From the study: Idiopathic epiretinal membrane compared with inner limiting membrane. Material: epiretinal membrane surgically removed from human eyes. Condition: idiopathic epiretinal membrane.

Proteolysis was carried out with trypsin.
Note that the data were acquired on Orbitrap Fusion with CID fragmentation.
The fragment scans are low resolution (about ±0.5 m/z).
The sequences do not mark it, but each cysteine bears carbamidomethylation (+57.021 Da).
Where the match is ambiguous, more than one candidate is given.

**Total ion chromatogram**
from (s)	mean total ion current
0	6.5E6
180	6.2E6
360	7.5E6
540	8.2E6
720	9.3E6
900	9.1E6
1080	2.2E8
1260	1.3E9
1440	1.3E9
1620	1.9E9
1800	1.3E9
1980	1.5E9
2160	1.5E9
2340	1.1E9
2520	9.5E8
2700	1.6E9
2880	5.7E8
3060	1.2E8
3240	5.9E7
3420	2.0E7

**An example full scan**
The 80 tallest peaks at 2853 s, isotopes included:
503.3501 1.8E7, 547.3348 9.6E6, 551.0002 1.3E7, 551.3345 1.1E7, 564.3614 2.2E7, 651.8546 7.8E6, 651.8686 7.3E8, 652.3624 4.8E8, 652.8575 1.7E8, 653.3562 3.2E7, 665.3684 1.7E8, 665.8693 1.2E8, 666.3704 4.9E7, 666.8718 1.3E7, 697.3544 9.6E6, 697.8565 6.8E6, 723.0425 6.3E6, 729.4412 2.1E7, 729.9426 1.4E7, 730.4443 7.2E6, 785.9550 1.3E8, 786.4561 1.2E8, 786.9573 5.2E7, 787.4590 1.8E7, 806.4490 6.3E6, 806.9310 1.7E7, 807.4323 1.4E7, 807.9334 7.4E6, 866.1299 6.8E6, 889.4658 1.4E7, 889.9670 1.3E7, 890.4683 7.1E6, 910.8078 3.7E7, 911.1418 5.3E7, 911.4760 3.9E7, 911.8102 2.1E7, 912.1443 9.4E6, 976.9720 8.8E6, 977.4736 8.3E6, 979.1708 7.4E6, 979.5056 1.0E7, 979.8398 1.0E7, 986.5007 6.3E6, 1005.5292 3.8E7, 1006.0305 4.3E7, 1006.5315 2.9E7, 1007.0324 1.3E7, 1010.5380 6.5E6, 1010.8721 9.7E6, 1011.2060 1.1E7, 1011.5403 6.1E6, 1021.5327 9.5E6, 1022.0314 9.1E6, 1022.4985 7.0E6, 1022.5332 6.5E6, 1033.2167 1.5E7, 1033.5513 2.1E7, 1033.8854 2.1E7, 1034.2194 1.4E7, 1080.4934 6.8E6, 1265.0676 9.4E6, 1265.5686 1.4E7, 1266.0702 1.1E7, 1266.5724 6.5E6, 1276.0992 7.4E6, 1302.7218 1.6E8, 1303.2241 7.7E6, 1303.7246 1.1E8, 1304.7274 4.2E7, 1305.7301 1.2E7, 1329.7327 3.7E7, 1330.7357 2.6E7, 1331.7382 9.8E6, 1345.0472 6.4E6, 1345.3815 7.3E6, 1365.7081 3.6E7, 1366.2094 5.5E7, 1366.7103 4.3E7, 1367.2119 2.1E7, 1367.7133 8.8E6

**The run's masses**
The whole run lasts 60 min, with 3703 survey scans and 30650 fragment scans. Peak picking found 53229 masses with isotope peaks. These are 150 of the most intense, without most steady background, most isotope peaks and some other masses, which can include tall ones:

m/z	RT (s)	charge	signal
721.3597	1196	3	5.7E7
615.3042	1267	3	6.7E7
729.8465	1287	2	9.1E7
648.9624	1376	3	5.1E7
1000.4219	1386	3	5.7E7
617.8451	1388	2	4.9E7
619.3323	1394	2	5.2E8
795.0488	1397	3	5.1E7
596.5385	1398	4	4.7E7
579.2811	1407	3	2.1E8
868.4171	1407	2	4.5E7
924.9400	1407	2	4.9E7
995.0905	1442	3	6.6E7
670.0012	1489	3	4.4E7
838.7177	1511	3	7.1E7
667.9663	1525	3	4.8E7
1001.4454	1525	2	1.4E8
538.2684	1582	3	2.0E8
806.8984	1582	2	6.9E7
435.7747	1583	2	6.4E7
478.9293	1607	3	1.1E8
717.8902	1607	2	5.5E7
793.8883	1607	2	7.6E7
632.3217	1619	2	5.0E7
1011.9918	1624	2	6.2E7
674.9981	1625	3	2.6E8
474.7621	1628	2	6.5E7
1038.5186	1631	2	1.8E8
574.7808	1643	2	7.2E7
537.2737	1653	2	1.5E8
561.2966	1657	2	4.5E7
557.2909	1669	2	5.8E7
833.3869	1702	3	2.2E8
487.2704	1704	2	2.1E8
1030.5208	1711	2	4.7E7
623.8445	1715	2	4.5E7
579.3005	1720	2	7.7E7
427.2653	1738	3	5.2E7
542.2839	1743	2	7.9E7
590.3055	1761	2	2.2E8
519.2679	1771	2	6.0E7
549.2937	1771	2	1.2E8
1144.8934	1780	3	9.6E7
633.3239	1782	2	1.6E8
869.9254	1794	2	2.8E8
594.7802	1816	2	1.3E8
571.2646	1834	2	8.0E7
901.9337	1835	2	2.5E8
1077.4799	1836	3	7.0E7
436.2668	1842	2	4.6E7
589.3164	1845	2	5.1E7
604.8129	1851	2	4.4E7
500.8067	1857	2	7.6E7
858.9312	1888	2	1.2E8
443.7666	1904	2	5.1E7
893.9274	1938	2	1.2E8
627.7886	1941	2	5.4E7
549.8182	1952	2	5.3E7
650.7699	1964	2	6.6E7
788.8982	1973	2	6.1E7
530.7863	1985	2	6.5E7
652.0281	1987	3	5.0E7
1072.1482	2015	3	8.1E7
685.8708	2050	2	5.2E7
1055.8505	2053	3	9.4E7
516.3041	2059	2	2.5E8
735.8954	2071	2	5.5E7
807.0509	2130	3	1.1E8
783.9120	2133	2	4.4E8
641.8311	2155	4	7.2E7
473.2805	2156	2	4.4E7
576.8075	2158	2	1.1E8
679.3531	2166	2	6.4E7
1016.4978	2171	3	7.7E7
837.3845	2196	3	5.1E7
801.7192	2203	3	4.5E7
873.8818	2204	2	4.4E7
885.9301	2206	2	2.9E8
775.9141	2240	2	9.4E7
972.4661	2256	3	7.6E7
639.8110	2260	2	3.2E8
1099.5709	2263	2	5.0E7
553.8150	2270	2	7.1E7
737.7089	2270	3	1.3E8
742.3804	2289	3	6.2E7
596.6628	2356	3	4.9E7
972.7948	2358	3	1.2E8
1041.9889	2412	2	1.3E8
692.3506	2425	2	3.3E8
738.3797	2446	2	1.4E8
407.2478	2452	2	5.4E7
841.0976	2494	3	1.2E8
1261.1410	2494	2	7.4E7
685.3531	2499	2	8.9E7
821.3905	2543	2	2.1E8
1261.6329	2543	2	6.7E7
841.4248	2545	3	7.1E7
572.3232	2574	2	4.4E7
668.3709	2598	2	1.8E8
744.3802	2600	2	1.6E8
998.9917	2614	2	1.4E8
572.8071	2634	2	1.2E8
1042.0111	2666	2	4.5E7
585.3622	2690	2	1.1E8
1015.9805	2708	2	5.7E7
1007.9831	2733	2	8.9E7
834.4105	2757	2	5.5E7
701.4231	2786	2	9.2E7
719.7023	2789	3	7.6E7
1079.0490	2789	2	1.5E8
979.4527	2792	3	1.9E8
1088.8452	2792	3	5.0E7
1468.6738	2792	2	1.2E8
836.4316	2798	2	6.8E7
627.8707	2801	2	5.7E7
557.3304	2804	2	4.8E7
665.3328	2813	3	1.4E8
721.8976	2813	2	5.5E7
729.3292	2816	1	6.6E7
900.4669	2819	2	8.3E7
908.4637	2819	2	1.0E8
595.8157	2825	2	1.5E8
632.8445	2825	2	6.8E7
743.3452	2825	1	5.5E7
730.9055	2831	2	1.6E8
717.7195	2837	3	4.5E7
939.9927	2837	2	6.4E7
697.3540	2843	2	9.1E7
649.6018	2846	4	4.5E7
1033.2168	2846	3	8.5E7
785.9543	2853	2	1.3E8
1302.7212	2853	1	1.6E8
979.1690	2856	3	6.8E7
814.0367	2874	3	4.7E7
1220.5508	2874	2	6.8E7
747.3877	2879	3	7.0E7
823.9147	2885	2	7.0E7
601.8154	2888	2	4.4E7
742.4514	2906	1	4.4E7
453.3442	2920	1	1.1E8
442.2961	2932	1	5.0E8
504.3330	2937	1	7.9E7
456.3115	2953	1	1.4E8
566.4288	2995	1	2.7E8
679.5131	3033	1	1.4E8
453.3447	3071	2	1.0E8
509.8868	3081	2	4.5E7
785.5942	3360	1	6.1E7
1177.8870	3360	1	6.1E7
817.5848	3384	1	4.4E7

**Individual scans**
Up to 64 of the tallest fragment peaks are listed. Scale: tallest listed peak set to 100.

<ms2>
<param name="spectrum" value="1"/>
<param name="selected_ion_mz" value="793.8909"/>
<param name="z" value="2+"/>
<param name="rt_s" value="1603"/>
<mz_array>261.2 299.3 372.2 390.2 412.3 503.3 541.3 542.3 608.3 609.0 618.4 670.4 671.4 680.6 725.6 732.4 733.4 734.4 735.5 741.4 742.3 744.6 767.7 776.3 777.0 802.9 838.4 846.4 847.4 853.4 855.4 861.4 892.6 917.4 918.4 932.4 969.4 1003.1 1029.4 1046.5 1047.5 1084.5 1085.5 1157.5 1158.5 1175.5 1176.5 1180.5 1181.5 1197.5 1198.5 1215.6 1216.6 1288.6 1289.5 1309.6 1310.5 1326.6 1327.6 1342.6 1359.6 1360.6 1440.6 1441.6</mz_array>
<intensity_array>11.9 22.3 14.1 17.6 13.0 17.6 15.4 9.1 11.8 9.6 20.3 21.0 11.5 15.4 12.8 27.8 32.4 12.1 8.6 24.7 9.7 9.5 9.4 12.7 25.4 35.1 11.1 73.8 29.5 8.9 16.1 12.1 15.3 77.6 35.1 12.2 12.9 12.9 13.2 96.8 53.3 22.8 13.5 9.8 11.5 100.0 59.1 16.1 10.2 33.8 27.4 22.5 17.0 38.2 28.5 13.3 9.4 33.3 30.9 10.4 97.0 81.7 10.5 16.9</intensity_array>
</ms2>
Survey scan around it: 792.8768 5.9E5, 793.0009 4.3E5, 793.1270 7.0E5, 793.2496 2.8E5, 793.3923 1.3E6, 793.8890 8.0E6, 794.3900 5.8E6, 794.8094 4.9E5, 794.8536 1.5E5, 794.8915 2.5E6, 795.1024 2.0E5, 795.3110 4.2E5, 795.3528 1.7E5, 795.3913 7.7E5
Sequence: VQALEEANNDLENK (almost certain)
Fragment assignments: y2 = 261.2, y3 = 390.2, y4 = 503.3, y5 = 618.4, y6 = 732.4, y7 = 846.4, y8 = 917.4, y9 = 1046.5, y10 = 1175.5, y11 = 1288.6, y12 = 1359.6, y12²⁺ = 680.6, y13²⁺ = 744.6, b3 = 299.3, b4 = 412.3, b5 = 541.3, b6 = 670.4, b7 = 741.4, b8 = 855.4, b9 = 969.4, b10 = 1084.5, b11 = 1197.5, b12 = 1326.6, b13 = 1440.6, y3-H2O = 372.2, y9-NH3 = 1029.4, y10-H2O = 1157.5, y10-NH3 = 1158.5, y12-NH3 = 1342.6, b8-NH3 = 838.4, b11-NH3 = 1180.5, b12-NH3 = 1309.6, b6 13C = 671.4, b7 13C = 742.3, y7 13C = 847.4, y8 13C = 918.4, y9 13C = 1047.5, b10 13C = 1085.5, y10 13C = 1176.5, b11-NH3 13C = 1181.5, b11 13C = 1198.5, y11 13C = 1289.5, b12-NH3 13C = 1310.5, b12 13C = 1327.6, y12 13C = 1360.6

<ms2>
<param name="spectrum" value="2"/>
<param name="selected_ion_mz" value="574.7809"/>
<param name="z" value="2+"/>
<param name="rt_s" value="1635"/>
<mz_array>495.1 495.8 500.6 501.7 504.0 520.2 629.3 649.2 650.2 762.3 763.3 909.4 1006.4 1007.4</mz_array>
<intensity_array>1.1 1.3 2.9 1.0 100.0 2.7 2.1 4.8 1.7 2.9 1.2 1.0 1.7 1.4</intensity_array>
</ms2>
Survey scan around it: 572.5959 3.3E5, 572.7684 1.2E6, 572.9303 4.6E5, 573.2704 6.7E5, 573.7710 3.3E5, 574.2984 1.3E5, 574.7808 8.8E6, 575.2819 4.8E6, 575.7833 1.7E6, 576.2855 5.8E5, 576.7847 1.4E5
Sequence: AAPFLECQGR (almost certain)
Fragment assignments: y4 = 520.2, y5 = 649.2, y6 = 762.3, y8²⁺ = 504.0, b6 = 629.3, y5 13C = 650.2, y6 13C = 763.3

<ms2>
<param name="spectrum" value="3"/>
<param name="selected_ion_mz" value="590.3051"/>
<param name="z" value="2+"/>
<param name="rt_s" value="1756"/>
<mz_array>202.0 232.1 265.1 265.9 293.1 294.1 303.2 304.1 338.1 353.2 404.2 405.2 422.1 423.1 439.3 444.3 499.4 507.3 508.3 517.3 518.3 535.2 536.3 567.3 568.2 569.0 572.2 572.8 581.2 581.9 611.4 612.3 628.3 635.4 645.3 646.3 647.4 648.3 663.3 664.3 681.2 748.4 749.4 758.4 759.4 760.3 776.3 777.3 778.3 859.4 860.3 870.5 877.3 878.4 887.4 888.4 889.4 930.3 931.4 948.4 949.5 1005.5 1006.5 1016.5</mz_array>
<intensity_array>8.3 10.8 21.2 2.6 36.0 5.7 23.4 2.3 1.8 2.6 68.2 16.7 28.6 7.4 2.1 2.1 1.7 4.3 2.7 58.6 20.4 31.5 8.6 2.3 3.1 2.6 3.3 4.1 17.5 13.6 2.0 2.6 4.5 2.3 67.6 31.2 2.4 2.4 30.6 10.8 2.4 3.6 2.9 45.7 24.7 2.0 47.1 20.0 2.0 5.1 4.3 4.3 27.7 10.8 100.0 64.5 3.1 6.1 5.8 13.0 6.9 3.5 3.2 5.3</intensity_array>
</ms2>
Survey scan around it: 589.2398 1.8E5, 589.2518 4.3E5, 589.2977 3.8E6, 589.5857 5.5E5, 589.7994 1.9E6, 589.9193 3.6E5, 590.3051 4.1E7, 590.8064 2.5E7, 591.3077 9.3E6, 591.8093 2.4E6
Sequence: YEELQITAGR (almost certain)
Fragment assignments: y2 = 232.1, y3 = 303.2, y4 = 404.2, y5 = 517.3, y6 = 645.3, y7 = 758.4, y8 = 887.4, y8²⁺ = 444.3, y9 = 1016.5, b2 = 293.1, b3 = 422.1, b4 = 535.2, b5 = 663.3, b6 = 776.3, b7 = 877.3, b8 = 948.4, b9 = 1005.5, y6-NH3 = 628.3, y8-NH3 = 870.5, b7-H2O = 859.4, b8-H2O = 930.3, a2 = 265.1, a4 = 507.3, a5 = 635.4, a6 = 748.4, precursor-H2O²⁺ = 581.2, y4 13C = 405.2, b3 13C = 423.1, y5 13C = 518.3, b4 13C = 536.3, y6 13C = 646.3, b5 13C = 664.3, b6 13C = 777.3, b7 13C = 878.4, y8 13C = 888.4, b8 13C = 949.5

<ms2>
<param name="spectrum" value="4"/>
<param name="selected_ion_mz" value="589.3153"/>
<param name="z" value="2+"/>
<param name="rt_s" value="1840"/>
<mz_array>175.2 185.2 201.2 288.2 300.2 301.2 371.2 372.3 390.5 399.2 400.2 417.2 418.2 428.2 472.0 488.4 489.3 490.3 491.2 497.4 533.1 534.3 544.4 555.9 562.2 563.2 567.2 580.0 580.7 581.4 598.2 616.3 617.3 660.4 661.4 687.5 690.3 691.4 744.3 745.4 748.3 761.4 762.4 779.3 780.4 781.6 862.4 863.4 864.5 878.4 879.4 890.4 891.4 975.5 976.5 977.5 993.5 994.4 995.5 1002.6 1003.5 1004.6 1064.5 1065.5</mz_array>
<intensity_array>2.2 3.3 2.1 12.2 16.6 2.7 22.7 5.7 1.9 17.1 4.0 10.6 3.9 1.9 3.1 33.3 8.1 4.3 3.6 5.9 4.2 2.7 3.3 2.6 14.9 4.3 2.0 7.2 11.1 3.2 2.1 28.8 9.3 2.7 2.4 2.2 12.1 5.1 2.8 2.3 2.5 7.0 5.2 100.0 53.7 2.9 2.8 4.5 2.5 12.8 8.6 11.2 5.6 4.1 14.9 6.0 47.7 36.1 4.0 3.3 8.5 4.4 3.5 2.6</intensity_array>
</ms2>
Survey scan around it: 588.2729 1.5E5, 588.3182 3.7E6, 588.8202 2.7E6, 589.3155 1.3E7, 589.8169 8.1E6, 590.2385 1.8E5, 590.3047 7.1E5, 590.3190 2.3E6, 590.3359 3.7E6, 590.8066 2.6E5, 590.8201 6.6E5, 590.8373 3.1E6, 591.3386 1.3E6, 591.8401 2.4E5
Sequence: LADVYQAELR (almost certain)
Fragment assignments: y1 = 175.2, y2 = 288.2, y3 = 417.2, y4 = 488.4, y5 = 616.3, y6 = 779.3, y7 = 878.4, y8 = 993.5, y9 = 1064.5, b2 = 185.2, b3 = 300.2, b4 = 399.2, b5 = 562.2, b6 = 690.3, b8 = 890.4, b9 = 1003.5, y8-NH3 = 976.5, b7-NH3 = 744.3, a4 = 371.2, a8 = 862.4, y3 13C = 418.2, y4 13C = 489.3, b5 13C = 563.2, y5 13C = 617.3, b6 13C = 691.4, y6 13C = 780.4, y7 13C = 879.4, b8 13C = 891.4, y8-NH3 13C = 977.5, y8 13C = 994.4, b9 13C = 1004.6, y9 13C = 1065.5

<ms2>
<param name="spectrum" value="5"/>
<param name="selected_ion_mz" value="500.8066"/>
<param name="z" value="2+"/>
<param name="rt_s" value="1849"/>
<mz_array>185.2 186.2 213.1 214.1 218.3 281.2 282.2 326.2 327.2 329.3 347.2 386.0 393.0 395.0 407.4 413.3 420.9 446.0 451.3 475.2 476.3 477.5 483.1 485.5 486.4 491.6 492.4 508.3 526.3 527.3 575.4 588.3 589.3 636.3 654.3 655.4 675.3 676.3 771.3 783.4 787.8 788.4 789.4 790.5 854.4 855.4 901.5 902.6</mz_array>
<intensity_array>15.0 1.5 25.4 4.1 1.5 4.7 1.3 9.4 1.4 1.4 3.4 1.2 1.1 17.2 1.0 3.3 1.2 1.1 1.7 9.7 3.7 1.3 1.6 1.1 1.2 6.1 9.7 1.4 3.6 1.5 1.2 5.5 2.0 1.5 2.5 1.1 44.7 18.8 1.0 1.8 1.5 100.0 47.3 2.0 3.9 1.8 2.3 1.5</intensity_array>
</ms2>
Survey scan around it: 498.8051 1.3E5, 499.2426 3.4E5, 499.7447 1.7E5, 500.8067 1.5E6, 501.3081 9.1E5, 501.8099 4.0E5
Sequence: VLISLQEAK (almost certain)
Fragment assignments: y3 = 347.2, y4 = 475.2, y5 = 588.3, y6 = 675.3, y7 = 788.4, y7²⁺ = 395.0, y8 = 901.5, b2 = 213.1, b3 = 326.2, b4 = 413.3, b5 = 526.3, b6 = 654.3, b8 = 854.4, a2 = 185.2, y4 13C = 476.3, b5 13C = 527.3, y5 13C = 589.3, b6 13C = 655.4, y6 13C = 676.3, y7 13C = 789.4, b8 13C = 855.4, y8 13C = 902.6

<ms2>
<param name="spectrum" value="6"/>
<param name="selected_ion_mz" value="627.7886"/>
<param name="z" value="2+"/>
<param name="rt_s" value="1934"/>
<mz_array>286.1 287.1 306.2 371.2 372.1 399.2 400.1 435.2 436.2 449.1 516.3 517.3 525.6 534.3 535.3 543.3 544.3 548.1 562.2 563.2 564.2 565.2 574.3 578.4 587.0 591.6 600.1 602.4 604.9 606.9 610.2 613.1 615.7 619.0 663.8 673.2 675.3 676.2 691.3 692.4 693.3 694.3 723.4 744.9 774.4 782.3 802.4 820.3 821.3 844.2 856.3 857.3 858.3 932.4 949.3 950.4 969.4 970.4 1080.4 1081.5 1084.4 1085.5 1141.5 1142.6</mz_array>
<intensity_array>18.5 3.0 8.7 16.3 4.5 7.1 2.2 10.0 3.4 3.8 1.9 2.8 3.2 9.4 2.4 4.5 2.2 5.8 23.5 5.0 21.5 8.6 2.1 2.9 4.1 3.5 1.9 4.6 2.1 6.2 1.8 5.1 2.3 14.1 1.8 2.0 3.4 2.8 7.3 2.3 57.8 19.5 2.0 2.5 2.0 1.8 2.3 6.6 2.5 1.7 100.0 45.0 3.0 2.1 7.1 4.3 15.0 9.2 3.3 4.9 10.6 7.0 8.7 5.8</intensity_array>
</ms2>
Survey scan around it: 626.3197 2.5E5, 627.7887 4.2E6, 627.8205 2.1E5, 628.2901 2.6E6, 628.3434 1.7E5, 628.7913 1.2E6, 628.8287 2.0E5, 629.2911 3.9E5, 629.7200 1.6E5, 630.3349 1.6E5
Sequence: LGDLYEEEMR (almost certain)
Fragment assignments: y2 = 306.2, y3 = 435.2, y4 = 564.2, y5 = 693.3, y6 = 856.3, y7 = 969.4, y8 = 1084.4, y9 = 1141.5, b3 = 286.1, b4 = 399.2, b5 = 562.2, b6 = 691.3, b7 = 820.3, b8 = 949.3, b9 = 1080.4, y5-H2O = 675.3, b7-H2O = 802.4, a4 = 371.2, precursor-H2O²⁺ = 619.0, b4 13C = 400.1, y3 13C = 436.2, b5 13C = 563.2, y4 13C = 565.2, b6 13C = 692.4, y5 13C = 694.3, b7 13C = 821.3, y6 13C = 857.3, b8 13C = 950.4, y7 13C = 970.4, y8 13C = 1085.5, y9 13C = 1142.6

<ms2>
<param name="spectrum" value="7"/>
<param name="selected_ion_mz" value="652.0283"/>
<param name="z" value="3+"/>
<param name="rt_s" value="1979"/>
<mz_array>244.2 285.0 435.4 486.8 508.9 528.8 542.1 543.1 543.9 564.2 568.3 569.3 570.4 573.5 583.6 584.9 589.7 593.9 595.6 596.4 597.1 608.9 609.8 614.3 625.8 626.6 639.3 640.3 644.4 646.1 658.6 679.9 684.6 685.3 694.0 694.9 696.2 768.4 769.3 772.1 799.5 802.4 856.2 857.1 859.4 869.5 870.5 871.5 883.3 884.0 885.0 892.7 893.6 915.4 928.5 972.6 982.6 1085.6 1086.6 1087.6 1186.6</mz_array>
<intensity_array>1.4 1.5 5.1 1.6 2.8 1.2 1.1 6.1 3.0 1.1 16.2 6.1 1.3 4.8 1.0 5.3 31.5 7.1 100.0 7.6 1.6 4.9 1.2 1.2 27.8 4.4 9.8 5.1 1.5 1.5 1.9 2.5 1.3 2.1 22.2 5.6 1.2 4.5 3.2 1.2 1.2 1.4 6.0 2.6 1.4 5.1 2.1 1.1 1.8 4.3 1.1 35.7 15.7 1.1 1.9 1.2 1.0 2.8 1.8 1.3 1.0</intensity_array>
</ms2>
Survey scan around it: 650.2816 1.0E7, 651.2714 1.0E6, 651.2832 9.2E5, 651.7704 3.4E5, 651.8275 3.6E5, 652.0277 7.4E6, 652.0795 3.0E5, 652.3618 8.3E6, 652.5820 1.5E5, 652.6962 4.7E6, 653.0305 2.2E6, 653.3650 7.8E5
Sequence: VAPEEHPVLLTEAPLNPK (almost certain)
Fragment assignments: y5 = 568.3, y6 = 639.3, y7 = 768.4, y8 = 869.5, y8²⁺ = 435.4, y16²⁺ = 892.7, y16³⁺ = 595.6, b10 = 1085.6, b10²⁺ = 543.1, b11²⁺ = 593.9, b13²⁺ = 694.0, b16²⁺ = 856.2, b11-H2O²⁺ = 584.9, y5 13C = 569.3, y6 13C = 640.3, y8 13C = 870.5, b10 13C = 1086.6

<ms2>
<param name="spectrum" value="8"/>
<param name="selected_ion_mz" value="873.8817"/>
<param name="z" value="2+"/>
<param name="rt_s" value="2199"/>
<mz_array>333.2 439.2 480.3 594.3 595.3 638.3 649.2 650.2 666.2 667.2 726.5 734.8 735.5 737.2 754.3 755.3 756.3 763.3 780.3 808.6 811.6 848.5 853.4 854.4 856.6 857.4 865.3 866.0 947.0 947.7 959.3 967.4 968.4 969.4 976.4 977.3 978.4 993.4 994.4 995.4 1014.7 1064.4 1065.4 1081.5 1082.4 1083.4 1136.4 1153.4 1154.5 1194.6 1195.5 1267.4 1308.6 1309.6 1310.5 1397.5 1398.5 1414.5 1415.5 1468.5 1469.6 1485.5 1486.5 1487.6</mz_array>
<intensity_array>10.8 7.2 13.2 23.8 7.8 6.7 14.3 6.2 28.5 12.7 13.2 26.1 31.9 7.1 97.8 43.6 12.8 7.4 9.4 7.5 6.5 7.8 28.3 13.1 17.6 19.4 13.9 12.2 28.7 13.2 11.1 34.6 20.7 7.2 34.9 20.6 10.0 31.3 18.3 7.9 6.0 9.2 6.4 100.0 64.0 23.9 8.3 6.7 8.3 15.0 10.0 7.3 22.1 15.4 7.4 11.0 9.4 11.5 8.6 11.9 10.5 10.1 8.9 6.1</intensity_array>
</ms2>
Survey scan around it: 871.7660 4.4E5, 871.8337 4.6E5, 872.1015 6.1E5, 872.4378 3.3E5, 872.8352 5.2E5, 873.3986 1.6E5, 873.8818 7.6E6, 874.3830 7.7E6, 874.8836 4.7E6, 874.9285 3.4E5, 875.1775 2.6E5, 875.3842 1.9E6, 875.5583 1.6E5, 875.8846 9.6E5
Sequence: MFCNINNVCNFASR (almost certain)
Fragment assignments: y3 = 333.2, y4 = 480.3, y5 = 594.3, y6 = 754.3, y7 = 853.4, y8 = 967.4, y9 = 1081.5, y10 = 1194.6, y11 = 1308.6, y12²⁺ = 734.8, y13²⁺ = 808.6, b3 = 439.2, b5 = 666.2, b6 = 780.3, b8 = 993.4, b9 = 1153.4, b10 = 1267.4, b11 = 1414.5, b12 = 1485.5, y6-NH3 = 737.2, y9-NH3 = 1064.4, b5-NH3 = 649.2, b6-NH3 = 763.3, b8-NH3 = 976.4, b9-NH3 = 1136.4, b11-NH3 = 1397.5, a5 = 638.3, y12 or b12-NH3 = 1468.5, y5 13C = 595.3, b5-NH3 13C = 650.2, b5 13C = 667.2, y6 13C = 755.3, y7 13C = 854.4, y8 13C = 968.4, b8-NH3 13C = 977.3, b8 13C = 994.4, y9-NH3 13C = 1065.4, y9 13C = 1082.4, y10 13C = 1195.5, y11 13C = 1309.6, b11-NH3 13C = 1398.5, b11 13C = 1415.5, b12 13C = 1486.5

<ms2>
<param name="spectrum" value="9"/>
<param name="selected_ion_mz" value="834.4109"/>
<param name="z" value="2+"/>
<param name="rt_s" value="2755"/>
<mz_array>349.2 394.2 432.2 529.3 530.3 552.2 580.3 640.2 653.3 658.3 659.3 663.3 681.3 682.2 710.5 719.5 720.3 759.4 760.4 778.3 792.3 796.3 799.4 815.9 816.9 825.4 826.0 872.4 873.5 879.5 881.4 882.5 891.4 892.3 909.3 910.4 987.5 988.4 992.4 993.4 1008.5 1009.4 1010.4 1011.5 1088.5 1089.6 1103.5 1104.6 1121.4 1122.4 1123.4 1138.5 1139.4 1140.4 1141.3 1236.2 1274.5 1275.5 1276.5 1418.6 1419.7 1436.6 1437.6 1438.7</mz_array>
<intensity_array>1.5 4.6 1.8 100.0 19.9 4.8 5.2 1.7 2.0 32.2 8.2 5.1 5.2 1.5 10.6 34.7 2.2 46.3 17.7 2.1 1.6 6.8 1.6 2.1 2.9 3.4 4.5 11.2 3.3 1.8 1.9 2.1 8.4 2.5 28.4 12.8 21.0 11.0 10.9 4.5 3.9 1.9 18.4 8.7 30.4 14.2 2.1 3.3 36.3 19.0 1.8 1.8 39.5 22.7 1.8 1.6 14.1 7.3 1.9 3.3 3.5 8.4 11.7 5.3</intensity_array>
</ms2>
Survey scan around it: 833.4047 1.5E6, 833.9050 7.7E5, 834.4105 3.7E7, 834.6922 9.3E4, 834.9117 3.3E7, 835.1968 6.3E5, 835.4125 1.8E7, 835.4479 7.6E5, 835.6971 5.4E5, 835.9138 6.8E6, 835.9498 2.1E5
Sequence: MVYWTDITEPSIGR (almost certain)
Fragment assignments: y4 = 432.2, y5 = 529.3, y6 = 658.3, y7 = 759.4, y8 = 872.4, y9 = 987.5, y10 = 1088.5, y11 = 1274.5, y12 = 1437.6, y12²⁺ = 719.5, b3 = 394.2, b4 = 580.3, b5 = 681.3, b6 = 796.3, b7 = 909.3, b8 = 1010.4, b9 = 1139.4, b12 = 1436.6, y12-H2O = 1419.7, y12-H2O²⁺ = 710.5, b5-H2O = 663.3, b6-H2O = 778.3, b7-H2O = 891.4, b8-H2O = 992.4, b9-H2O = 1121.4, b12-H2O = 1418.6, a4 = 552.2, precursor-H2O²⁺ = 825.4, y5 13C = 530.3, y6 13C = 659.3, b5 13C = 682.2, y7 13C = 760.4, y8 13C = 873.5, b7-H2O 13C = 892.3, b7 13C = 910.4, y9 13C = 988.4, b8-H2O 13C = 993.4, b8 13C = 1011.5, y10 13C = 1089.6, b9-H2O 13C = 1122.4, b9 13C = 1140.4, y11 13C = 1275.5, y12 13C = 1438.7

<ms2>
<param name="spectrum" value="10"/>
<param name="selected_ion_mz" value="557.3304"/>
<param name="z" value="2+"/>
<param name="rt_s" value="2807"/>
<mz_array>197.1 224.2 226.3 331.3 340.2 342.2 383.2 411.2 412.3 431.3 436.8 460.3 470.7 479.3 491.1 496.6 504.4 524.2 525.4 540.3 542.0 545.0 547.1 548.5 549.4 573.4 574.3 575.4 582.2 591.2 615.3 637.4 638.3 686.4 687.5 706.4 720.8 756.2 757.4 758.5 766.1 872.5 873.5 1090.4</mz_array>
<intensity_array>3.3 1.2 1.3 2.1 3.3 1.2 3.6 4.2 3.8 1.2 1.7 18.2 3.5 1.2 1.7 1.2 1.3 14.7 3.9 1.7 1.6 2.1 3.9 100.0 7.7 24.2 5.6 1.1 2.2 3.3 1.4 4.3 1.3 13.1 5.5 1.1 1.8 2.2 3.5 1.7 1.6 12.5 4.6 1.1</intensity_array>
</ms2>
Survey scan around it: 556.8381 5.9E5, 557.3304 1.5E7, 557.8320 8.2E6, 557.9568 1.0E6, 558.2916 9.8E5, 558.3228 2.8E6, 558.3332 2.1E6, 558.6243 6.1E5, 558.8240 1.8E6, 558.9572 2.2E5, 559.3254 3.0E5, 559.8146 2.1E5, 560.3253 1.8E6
Sequence: QLDALLEALK (almost certain)
Fragment assignments: y3 = 331.3, y4 = 460.3, y5 = 573.4, y6 = 686.4, y7 = 757.4, y8 = 872.5, b3-NH3 = 340.2, b4-NH3 = 411.2, b5-NH3 = 524.2, b6-NH3 = 637.4, precursor-H2O²⁺ = 548.5, b5-NH3 13C = 525.4, y5 13C = 574.3, b6-NH3 13C = 638.3, y6 13C = 687.5, y7 13C = 758.5, y8 13C = 873.5

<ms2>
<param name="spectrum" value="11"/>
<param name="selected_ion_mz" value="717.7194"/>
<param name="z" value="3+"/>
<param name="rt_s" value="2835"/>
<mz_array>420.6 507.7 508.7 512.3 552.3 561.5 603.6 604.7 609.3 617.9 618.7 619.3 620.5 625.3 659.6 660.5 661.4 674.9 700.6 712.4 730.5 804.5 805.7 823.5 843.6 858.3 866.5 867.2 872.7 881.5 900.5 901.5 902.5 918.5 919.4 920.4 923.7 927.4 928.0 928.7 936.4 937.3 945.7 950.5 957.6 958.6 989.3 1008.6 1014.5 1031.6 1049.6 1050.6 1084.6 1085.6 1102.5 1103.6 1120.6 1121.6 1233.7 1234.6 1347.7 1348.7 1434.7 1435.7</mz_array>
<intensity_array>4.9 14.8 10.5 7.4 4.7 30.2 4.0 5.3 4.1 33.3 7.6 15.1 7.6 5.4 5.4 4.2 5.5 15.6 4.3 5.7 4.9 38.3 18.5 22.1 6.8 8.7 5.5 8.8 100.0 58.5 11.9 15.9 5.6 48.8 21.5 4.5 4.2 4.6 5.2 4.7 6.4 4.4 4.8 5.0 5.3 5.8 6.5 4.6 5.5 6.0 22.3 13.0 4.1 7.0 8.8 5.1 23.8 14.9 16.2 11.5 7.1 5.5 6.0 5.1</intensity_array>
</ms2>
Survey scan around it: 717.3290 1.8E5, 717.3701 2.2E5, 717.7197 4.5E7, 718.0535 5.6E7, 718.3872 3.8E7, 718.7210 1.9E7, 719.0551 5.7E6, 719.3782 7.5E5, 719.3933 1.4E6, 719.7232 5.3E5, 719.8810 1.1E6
Sequence: DFQPVLHLVALNSPLSGGMR (almost certain)
Fragment assignments: y6 = 620.5, y8 = 804.5, y9 = 918.5, y11 = 1102.5, y17²⁺ = 881.5, b8 = 950.5, b9 = 1049.6, b10 = 1120.6, b11 = 1233.7, b12 = 1347.7, b13 = 1434.7, b16²⁺ = 866.5, b18²⁺ = 923.7, b19²⁺ = 989.3, y9-H2O = 900.5, y9-NH3 = 901.5, y8 13C = 805.7, y9-NH3 13C = 902.5, y9 13C = 919.4, b9 13C = 1050.6, y11 13C = 1103.6, b10 13C = 1121.6, b11 13C = 1234.6, b12 13C = 1348.7, b13 13C = 1435.7

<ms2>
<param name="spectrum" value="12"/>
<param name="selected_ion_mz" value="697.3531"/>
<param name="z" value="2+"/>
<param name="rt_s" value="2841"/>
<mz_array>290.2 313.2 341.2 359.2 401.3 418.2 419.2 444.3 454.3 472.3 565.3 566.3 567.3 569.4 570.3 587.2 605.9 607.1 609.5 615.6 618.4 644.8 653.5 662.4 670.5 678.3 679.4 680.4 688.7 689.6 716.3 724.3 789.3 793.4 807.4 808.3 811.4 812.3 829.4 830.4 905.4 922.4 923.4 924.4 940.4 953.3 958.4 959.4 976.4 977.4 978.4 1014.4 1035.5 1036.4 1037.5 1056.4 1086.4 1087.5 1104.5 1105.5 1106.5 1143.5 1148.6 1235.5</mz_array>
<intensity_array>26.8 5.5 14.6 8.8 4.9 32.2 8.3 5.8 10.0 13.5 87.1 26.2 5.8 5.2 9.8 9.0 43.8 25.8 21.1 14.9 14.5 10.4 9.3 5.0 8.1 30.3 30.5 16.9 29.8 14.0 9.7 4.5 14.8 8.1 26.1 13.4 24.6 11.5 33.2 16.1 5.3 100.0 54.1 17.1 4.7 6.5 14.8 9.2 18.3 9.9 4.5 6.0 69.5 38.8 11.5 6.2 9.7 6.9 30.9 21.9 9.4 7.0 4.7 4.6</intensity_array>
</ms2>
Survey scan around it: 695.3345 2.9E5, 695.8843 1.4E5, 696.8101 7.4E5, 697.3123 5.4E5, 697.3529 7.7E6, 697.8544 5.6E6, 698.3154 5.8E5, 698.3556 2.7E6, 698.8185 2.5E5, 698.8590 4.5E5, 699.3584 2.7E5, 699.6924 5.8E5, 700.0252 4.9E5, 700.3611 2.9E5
Sequence: ASSIIDELFQDR (almost certain)
Fragment assignments: y2 = 290.2, y3 = 418.2, y4 = 565.3, y5 = 678.3, y6 = 807.4, y7 = 922.4, y8 = 1035.5, y9 = 1148.6, y10 = 1235.5, y10²⁺ = 618.4, b4 = 359.2, b5 = 472.3, b6 = 587.2, b7 = 716.3, b8 = 829.4, b9 = 976.4, b10 = 1104.5, y3-NH3 = 401.3, y6-H2O = 789.3, y7-NH3 = 905.4, y10-H2O²⁺ = 609.5, b4-H2O = 341.2, b5-H2O = 454.3, b6-H2O = 569.4, b8-H2O = 811.4, b9-H2O = 958.4, b10-H2O = 1086.4, a5 = 444.3, y3 13C = 419.2, y4 13C = 566.3, y6 13C = 808.3, b8-H2O 13C = 812.3, b8 13C = 830.4, y7 13C = 923.4, b9-H2O 13C = 959.4, b9 13C = 977.4, y8 13C = 1036.4, b10 13C = 1105.5

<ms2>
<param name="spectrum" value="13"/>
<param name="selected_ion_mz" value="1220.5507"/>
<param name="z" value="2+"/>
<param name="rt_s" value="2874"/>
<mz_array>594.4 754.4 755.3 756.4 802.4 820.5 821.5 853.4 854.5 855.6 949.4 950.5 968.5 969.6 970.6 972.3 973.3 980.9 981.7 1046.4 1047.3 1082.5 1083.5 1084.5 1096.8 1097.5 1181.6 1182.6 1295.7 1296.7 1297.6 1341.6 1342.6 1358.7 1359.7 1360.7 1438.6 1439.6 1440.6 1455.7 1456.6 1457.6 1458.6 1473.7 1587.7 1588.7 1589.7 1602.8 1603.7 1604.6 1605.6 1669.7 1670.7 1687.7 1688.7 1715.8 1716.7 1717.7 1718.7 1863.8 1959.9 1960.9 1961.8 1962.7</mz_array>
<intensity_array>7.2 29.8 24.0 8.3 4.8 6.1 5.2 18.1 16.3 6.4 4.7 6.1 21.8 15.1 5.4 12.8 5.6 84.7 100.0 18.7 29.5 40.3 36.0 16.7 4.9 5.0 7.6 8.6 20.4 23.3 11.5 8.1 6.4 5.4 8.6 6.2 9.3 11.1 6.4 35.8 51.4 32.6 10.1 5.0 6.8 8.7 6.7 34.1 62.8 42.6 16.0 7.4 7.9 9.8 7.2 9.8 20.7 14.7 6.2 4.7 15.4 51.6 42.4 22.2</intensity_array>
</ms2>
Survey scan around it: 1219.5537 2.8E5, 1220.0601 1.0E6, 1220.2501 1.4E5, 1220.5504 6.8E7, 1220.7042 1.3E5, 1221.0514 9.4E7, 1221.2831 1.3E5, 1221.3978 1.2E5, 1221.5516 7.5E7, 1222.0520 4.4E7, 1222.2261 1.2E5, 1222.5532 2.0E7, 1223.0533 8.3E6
Sequence: FTTMPFLFCNVNDVCNFASR (almost certain)
Fragment assignments: y5 = 594.4, y6 = 754.4, y7 = 853.4, y8 = 968.5, y9 = 1082.5, y10 = 1181.6, y11 = 1295.7, y12 = 1455.7, y13 = 1602.8, y14 = 1715.8, y16 = 1959.9, y16²⁺ = 980.9, y18²⁺ = 1096.8, b11 = 1358.7, b13 = 1587.7, b16 = 1960.9, y8-H2O = 950.5, y12-NH3 = 1438.6, b7-H2O = 820.5, b11-NH3 = 1341.6, b14-NH3 = 1669.7, y8 13C = 969.6, b11-NH3 13C = 1342.6, b14-NH3 13C = 1670.7, b16 13C = 1961.8

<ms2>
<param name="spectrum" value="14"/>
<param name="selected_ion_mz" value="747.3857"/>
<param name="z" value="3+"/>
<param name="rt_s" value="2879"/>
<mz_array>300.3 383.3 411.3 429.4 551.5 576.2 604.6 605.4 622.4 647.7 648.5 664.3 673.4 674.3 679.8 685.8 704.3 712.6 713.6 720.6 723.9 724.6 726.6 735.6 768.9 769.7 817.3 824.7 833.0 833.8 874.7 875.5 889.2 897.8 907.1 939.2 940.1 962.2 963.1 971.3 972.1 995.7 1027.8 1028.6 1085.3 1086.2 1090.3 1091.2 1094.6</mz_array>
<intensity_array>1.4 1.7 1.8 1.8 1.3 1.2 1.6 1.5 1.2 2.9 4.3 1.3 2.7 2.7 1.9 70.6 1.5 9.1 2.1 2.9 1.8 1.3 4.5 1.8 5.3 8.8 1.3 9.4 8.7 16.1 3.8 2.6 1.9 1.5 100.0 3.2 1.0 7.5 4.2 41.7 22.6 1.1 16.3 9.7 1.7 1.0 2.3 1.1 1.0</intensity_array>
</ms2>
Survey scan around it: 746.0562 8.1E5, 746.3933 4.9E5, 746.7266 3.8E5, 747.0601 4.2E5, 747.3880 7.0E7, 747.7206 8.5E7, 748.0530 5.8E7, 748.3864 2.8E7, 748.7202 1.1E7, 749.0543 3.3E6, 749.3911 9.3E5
Sequence: ADLEM[+15.9949]QIESLTEELAYLKK (almost certain)
Fragment assignments: y12²⁺ = 712.6, y13²⁺ = 768.9, y14²⁺ = 833.0, y16²⁺ = 971.3, y17²⁺ = 1027.8, y17³⁺ = 685.8, y16-H2O²⁺ = 962.2

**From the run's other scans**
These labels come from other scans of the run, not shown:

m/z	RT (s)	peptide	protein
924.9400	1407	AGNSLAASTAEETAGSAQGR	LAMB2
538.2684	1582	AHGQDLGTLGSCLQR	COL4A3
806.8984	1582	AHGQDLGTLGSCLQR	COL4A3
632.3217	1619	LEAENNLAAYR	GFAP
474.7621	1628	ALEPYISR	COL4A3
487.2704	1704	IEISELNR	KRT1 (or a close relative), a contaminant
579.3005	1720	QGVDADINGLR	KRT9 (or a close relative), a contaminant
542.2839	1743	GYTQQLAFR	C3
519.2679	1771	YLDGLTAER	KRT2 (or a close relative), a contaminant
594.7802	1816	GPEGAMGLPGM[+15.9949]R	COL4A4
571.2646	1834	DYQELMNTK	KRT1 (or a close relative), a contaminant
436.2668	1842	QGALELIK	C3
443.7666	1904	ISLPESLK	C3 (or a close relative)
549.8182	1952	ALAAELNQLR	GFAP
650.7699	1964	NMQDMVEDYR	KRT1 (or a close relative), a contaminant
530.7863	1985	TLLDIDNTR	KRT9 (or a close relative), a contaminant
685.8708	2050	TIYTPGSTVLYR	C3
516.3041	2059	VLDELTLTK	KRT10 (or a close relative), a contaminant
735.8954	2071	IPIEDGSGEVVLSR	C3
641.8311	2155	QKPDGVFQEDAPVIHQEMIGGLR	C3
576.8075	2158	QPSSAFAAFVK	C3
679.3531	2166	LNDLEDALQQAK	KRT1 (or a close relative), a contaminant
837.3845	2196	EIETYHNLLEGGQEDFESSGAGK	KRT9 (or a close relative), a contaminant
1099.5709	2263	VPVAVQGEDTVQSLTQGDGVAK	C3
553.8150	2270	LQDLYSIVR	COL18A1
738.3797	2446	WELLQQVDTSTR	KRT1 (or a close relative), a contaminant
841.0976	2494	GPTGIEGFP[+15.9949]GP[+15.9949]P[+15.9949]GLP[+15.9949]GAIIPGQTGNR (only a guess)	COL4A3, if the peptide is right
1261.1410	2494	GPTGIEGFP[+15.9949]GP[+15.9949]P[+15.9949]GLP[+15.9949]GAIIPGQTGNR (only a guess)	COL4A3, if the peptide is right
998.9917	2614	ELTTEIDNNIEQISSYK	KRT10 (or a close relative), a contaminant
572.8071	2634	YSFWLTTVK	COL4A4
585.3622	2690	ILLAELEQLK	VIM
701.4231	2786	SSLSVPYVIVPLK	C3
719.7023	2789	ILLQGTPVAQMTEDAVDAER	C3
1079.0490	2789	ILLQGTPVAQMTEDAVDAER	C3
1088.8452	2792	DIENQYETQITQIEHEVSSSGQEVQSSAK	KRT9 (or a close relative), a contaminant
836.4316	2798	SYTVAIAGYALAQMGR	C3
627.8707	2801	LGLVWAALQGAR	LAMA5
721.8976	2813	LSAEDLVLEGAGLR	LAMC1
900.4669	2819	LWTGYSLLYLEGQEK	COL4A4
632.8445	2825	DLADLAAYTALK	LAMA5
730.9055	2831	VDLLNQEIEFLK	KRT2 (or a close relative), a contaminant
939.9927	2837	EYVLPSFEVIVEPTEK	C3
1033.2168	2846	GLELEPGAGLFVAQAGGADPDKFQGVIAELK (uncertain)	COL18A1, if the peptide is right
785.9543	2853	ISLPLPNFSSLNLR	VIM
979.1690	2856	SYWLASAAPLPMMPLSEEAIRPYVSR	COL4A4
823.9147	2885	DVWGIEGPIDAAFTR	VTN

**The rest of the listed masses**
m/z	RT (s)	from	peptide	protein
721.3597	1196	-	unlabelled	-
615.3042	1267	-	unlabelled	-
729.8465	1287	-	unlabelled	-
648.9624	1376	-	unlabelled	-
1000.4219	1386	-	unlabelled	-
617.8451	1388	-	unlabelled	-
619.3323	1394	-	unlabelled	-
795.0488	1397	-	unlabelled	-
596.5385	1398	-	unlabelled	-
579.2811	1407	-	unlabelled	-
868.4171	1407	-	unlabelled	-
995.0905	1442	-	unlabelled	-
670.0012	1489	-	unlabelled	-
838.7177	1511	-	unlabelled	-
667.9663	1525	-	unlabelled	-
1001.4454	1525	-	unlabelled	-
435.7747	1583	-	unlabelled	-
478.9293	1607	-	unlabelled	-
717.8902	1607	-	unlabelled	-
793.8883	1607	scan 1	VQALEEANNDLENK	KRT9 (or a close relative), a contaminant
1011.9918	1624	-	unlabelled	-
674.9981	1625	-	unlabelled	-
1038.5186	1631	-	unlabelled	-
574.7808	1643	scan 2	AAPFLECQGR	COL4A4
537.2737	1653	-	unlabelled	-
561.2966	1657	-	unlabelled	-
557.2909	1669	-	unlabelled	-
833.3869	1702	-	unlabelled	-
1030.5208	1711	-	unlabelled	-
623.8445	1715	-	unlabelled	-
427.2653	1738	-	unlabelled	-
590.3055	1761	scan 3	YEELQITAGR	KRT1 (or a close relative), a contaminant
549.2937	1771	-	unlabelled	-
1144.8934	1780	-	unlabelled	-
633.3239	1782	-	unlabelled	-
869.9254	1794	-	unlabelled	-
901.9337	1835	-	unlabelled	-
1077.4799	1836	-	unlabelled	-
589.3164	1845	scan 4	LADVYQAELR	GFAP
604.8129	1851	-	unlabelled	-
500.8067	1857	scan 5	VLISLQEAK	C3
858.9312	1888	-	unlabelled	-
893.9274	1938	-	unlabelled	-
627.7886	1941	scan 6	LGDLYEEEMR	VIM
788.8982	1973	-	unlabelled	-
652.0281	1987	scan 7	VAPEEHPVLLTEAPLNPK	ACTG1 (or a close relative)
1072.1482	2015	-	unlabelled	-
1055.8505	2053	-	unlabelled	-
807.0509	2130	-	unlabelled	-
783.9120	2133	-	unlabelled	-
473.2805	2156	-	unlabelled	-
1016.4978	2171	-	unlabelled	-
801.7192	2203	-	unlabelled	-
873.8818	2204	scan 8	MFCNINNVCNFASR	COL4A5
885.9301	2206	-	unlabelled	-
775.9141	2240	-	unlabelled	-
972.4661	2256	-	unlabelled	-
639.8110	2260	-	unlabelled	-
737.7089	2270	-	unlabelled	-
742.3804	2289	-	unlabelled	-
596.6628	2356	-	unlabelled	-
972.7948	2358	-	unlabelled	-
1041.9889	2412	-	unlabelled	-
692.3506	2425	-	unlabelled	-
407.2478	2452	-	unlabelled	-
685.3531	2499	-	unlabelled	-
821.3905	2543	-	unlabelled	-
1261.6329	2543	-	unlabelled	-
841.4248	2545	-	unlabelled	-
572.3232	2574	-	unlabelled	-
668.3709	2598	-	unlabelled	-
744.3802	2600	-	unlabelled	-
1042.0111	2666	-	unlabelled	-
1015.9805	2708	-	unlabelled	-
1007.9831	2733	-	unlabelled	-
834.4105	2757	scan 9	MVYWTDITEPSIGR	NID1
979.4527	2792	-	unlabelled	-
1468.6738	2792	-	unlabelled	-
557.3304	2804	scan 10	QLDALLEALK	LAMB2
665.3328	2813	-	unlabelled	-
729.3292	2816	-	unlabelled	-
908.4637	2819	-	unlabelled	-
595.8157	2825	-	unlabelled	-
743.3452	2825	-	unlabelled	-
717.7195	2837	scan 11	DFQPVLHLVALNSPLSGGMR	COL18A1
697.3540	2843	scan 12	ASSIIDELFQDR	CLU
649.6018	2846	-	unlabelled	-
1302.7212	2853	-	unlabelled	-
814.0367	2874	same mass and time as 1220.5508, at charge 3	FTTMPFLFCNVNDVCNFASR	COL4A3
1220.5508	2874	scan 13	FTTMPFLFCNVNDVCNFASR	COL4A3
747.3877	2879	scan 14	ADLEM[+15.9949]QIESLTEELAYLKK	KRT10 (or a close relative), a contaminant
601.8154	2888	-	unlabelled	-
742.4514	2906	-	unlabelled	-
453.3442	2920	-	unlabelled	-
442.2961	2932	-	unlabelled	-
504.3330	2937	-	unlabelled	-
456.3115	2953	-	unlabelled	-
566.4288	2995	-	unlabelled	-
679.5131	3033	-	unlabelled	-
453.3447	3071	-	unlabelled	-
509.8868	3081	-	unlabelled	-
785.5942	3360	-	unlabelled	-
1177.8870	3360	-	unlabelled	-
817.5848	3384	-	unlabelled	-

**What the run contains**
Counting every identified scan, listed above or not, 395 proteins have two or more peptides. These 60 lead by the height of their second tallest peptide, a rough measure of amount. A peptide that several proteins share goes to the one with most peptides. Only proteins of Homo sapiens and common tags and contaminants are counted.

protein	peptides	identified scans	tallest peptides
Keratin, type II cytoskeletal 1 (KRT1, P04264), a common contaminant	40	85	7.3E8 3.5E8 2.2E8
Keratin, type I cytoskeletal 10 (KRT10, P13645), a common contaminant	46	76	2.5E8 2.2E8 2.0E8
Keratin, type II cytoskeletal 2 epidermal (KRT2, P35908), a common contaminant	25	35	1.7E8 1.6E8 6.0E7
Collagen alpha-4(IV) chain (COL4A4, P53420)	45	64	1.3E8 1.2E8 8.3E7
Collagen alpha-3(IV) chain (COL4A3, Q01955)	36	38	2.0E8 1.2E8 6.8E7
Complement C3 (C3, P01024)	136	184	1.5E8 1.1E8 9.6E7
Vimentin (VIM, P08670)	35	54	1.3E8 1.1E8 5.4E7
Collagen alpha-1(XVIII) chain (COL18A1, P39060)	35	37	8.5E7 8.5E7 7.1E7
Keratin, type I cytoskeletal 9 (KRT9, P35527), a common contaminant	32	51	7.7E7 7.6E7 6.5E7
Laminin subunit alpha-5 (LAMA5, O15230)	75	92	6.8E7 5.7E7 2.7E7
Glial fibrillary acidic protein (GFAP, P14136)	26	34	5.3E7 5.1E7 5.0E7
Actin, cytoplasmic 2 (ACTG1, P63261)	23	34	5.2E7 5.0E7 4.0E7
Laminin subunit beta-2 (LAMB2, P55268)	63	77	4.9E7 4.8E7 4.0E7
Alpha-crystallin A chain (CRYAA, P02489)	7	9	5.7E7 4.6E7 2.6E7
Nidogen-1 (NID1, P14543)	38	48	5.5E7 4.3E7 3.7E7
Laminin subunit gamma-1 (LAMC1, P11047)	56	79	5.5E7 4.1E7 3.8E7
Complement component C9 (C9, P02748)	16	18	4.4E7 3.9E7 2.0E7
Clusterin (CLU, P10909)	14	20	9.1E7 3.3E7 2.7E7
Alpha-S1-casein (CSN1S1, P02662, Bos taurus), a common contaminant	8	9	5.0E7 3.0E7 7.5E6
Basement membrane-specific heparan sulfate proteoglycan core protein (HSPG2, P98160)	102	111	2.9E7 2.8E7 2.3E7
Collagen alpha-5(IV) chain (COL4A5, P29400)	25	30	4.4E7 2.8E7 2.4E7
Vascular endothelial growth factor receptor 1 (FLT1, P17948)	25	28	3.6E7 2.8E7 2.1E7
Apolipoprotein E (APOE, P02649)	18	21	3.6E7 2.6E7 1.5E7
Glyceraldehyde-3-phosphate dehydrogenase (GAPDH, P04406)	14	17	4.0E7 2.6E7 2.1E7
Keratin, type I cytoskeletal 16 (KRT16, P08779), a common contaminant	11	13	3.5E7 2.0E7 8.2E6
Agrin (AGRN, O00468)	45	48	2.4E7 1.7E7 1.6E7
Keratin, type II cytoskeletal 6A (KRT6A, P02538), a common contaminant	16	22	1.9E7 1.7E7 9.6E6
Trypsin (P00761, Sus scrofa), a common contaminant	7	10	2.3E8 1.7E7 3.1E6
Keratin, type II cytoskeletal 5 (KRT5, P13647), a common contaminant	10	13	1.8E7 1.5E7 7.8E6
Hemoglobin subunit beta (HBB, P68871)	6	6	1.4E7 1.4E7 1.3E7
Vitronectin (VTN, P04004)	9	12	7.0E7 1.3E7 1.1E7
Tubulin alpha-1A chain (TUBA1A, Q71U36) (or a close relative)	16	19	2.1E7 1.2E7 1.2E7
Spondin-1 (SPON1, Q9HCB6)	22	25	1.0E7 1.0E7 7.1E6
14-3-3 protein epsilon (YWHAE, P62258)	10	12	1.3E7 1.0E7 8.5E6
Albumin (ALB, P02768)	19	19	1.6E7 9.9E6 9.4E6
Annexin A2 (ANXA2, P07355)	13	16	1.4E7 9.1E6 6.8E6
Protein AMBP (AMBP, P02760)	2	2	1.5E7 9.1E6
Nidogen-2 (NID2, Q14112)	20	22	1.2E7 8.5E6 4.7E6
Alpha-crystallin B chain (CRYAB, P02511)	8	9	1.9E7 8.5E6 4.7E6
Extracellular superoxide dismutase [Cu-Zn] (SOD3, P08294)	6	8	8.6E6 8.3E6 6.3E6
CD9 antigen (CD9, P21926)	3	3	1.7E7 8.2E6 6.0E5
Somatomedin-B and thrombospondin type-1 domain-containing protein (SBSPON, Q8IVN8)	12	13	1.1E7 8.1E6 7.4E6
Alpha-enolase (ENO1, P06733)	14	17	1.2E7 6.9E6 5.9E6
Opticin (OPTC, Q9UBM4)	5	5	3.7E7 6.8E6 3.1E6
Annexin A5 (ANXA5, P08758)	13	13	7.9E6 6.7E6 5.7E6
Pyruvate kinase PKM (PKM, P14618)	20	25	9.4E6 6.6E6 6.5E6
Keratin, type I cytoskeletal 14 (KRT14, P02533), a common contaminant	12	14	1.3E7 6.5E6 5.8E6
Solute carrier family 2, facilitated glucose transporter member 1 (SLC2A1, P11166)	10	12	3.4E7 6.4E6 5.9E6
Carbonic anhydrase 2 (CA2, P00918)	6	6	6.6E6 6.4E6 6.0E6
Laminin subunit alpha-2 (LAMA2, P24043)	48	53	8.1E6 6.3E6 6.2E6
Cellular retinoic acid-binding protein 1 (CRABP1, P29762)	7	8	1.1E7 6.1E6 4.4E6
Transforming growth factor-beta-induced protein ig-h3 (TGFBI, Q15582)	12	12	1.5E7 5.4E6 4.1E6
Fibrillin-1 (FBN1, P35555)	45	54	5.6E6 5.1E6 5.0E6
Secreted frizzled-related protein 3 (FRZB, Q92765)	4	4	1.1E7 5.1E6 1.2E6
Tenascin (TNC, P24821)	23	24	2.4E7 5.0E6 4.7E6
Peroxiredoxin-1 (PRDX1, Q06830)	8	10	9.0E6 5.0E6 4.3E6
Creatine kinase B-type (CKB, P12277)	7	8	4.7E6 4.7E6 2.4E6
Collagen alpha-1(II) chain (COL2A1, P02458)	4	5	6.4E6 4.7E6 1.1E6
14-3-3 protein zeta/delta (YWHAZ, P63104)	5	5	7.2E6 4.6E6 2.7E6
Complement C5 (C5, P01031)	25	25	5.1E6 4.5E6 3.9E6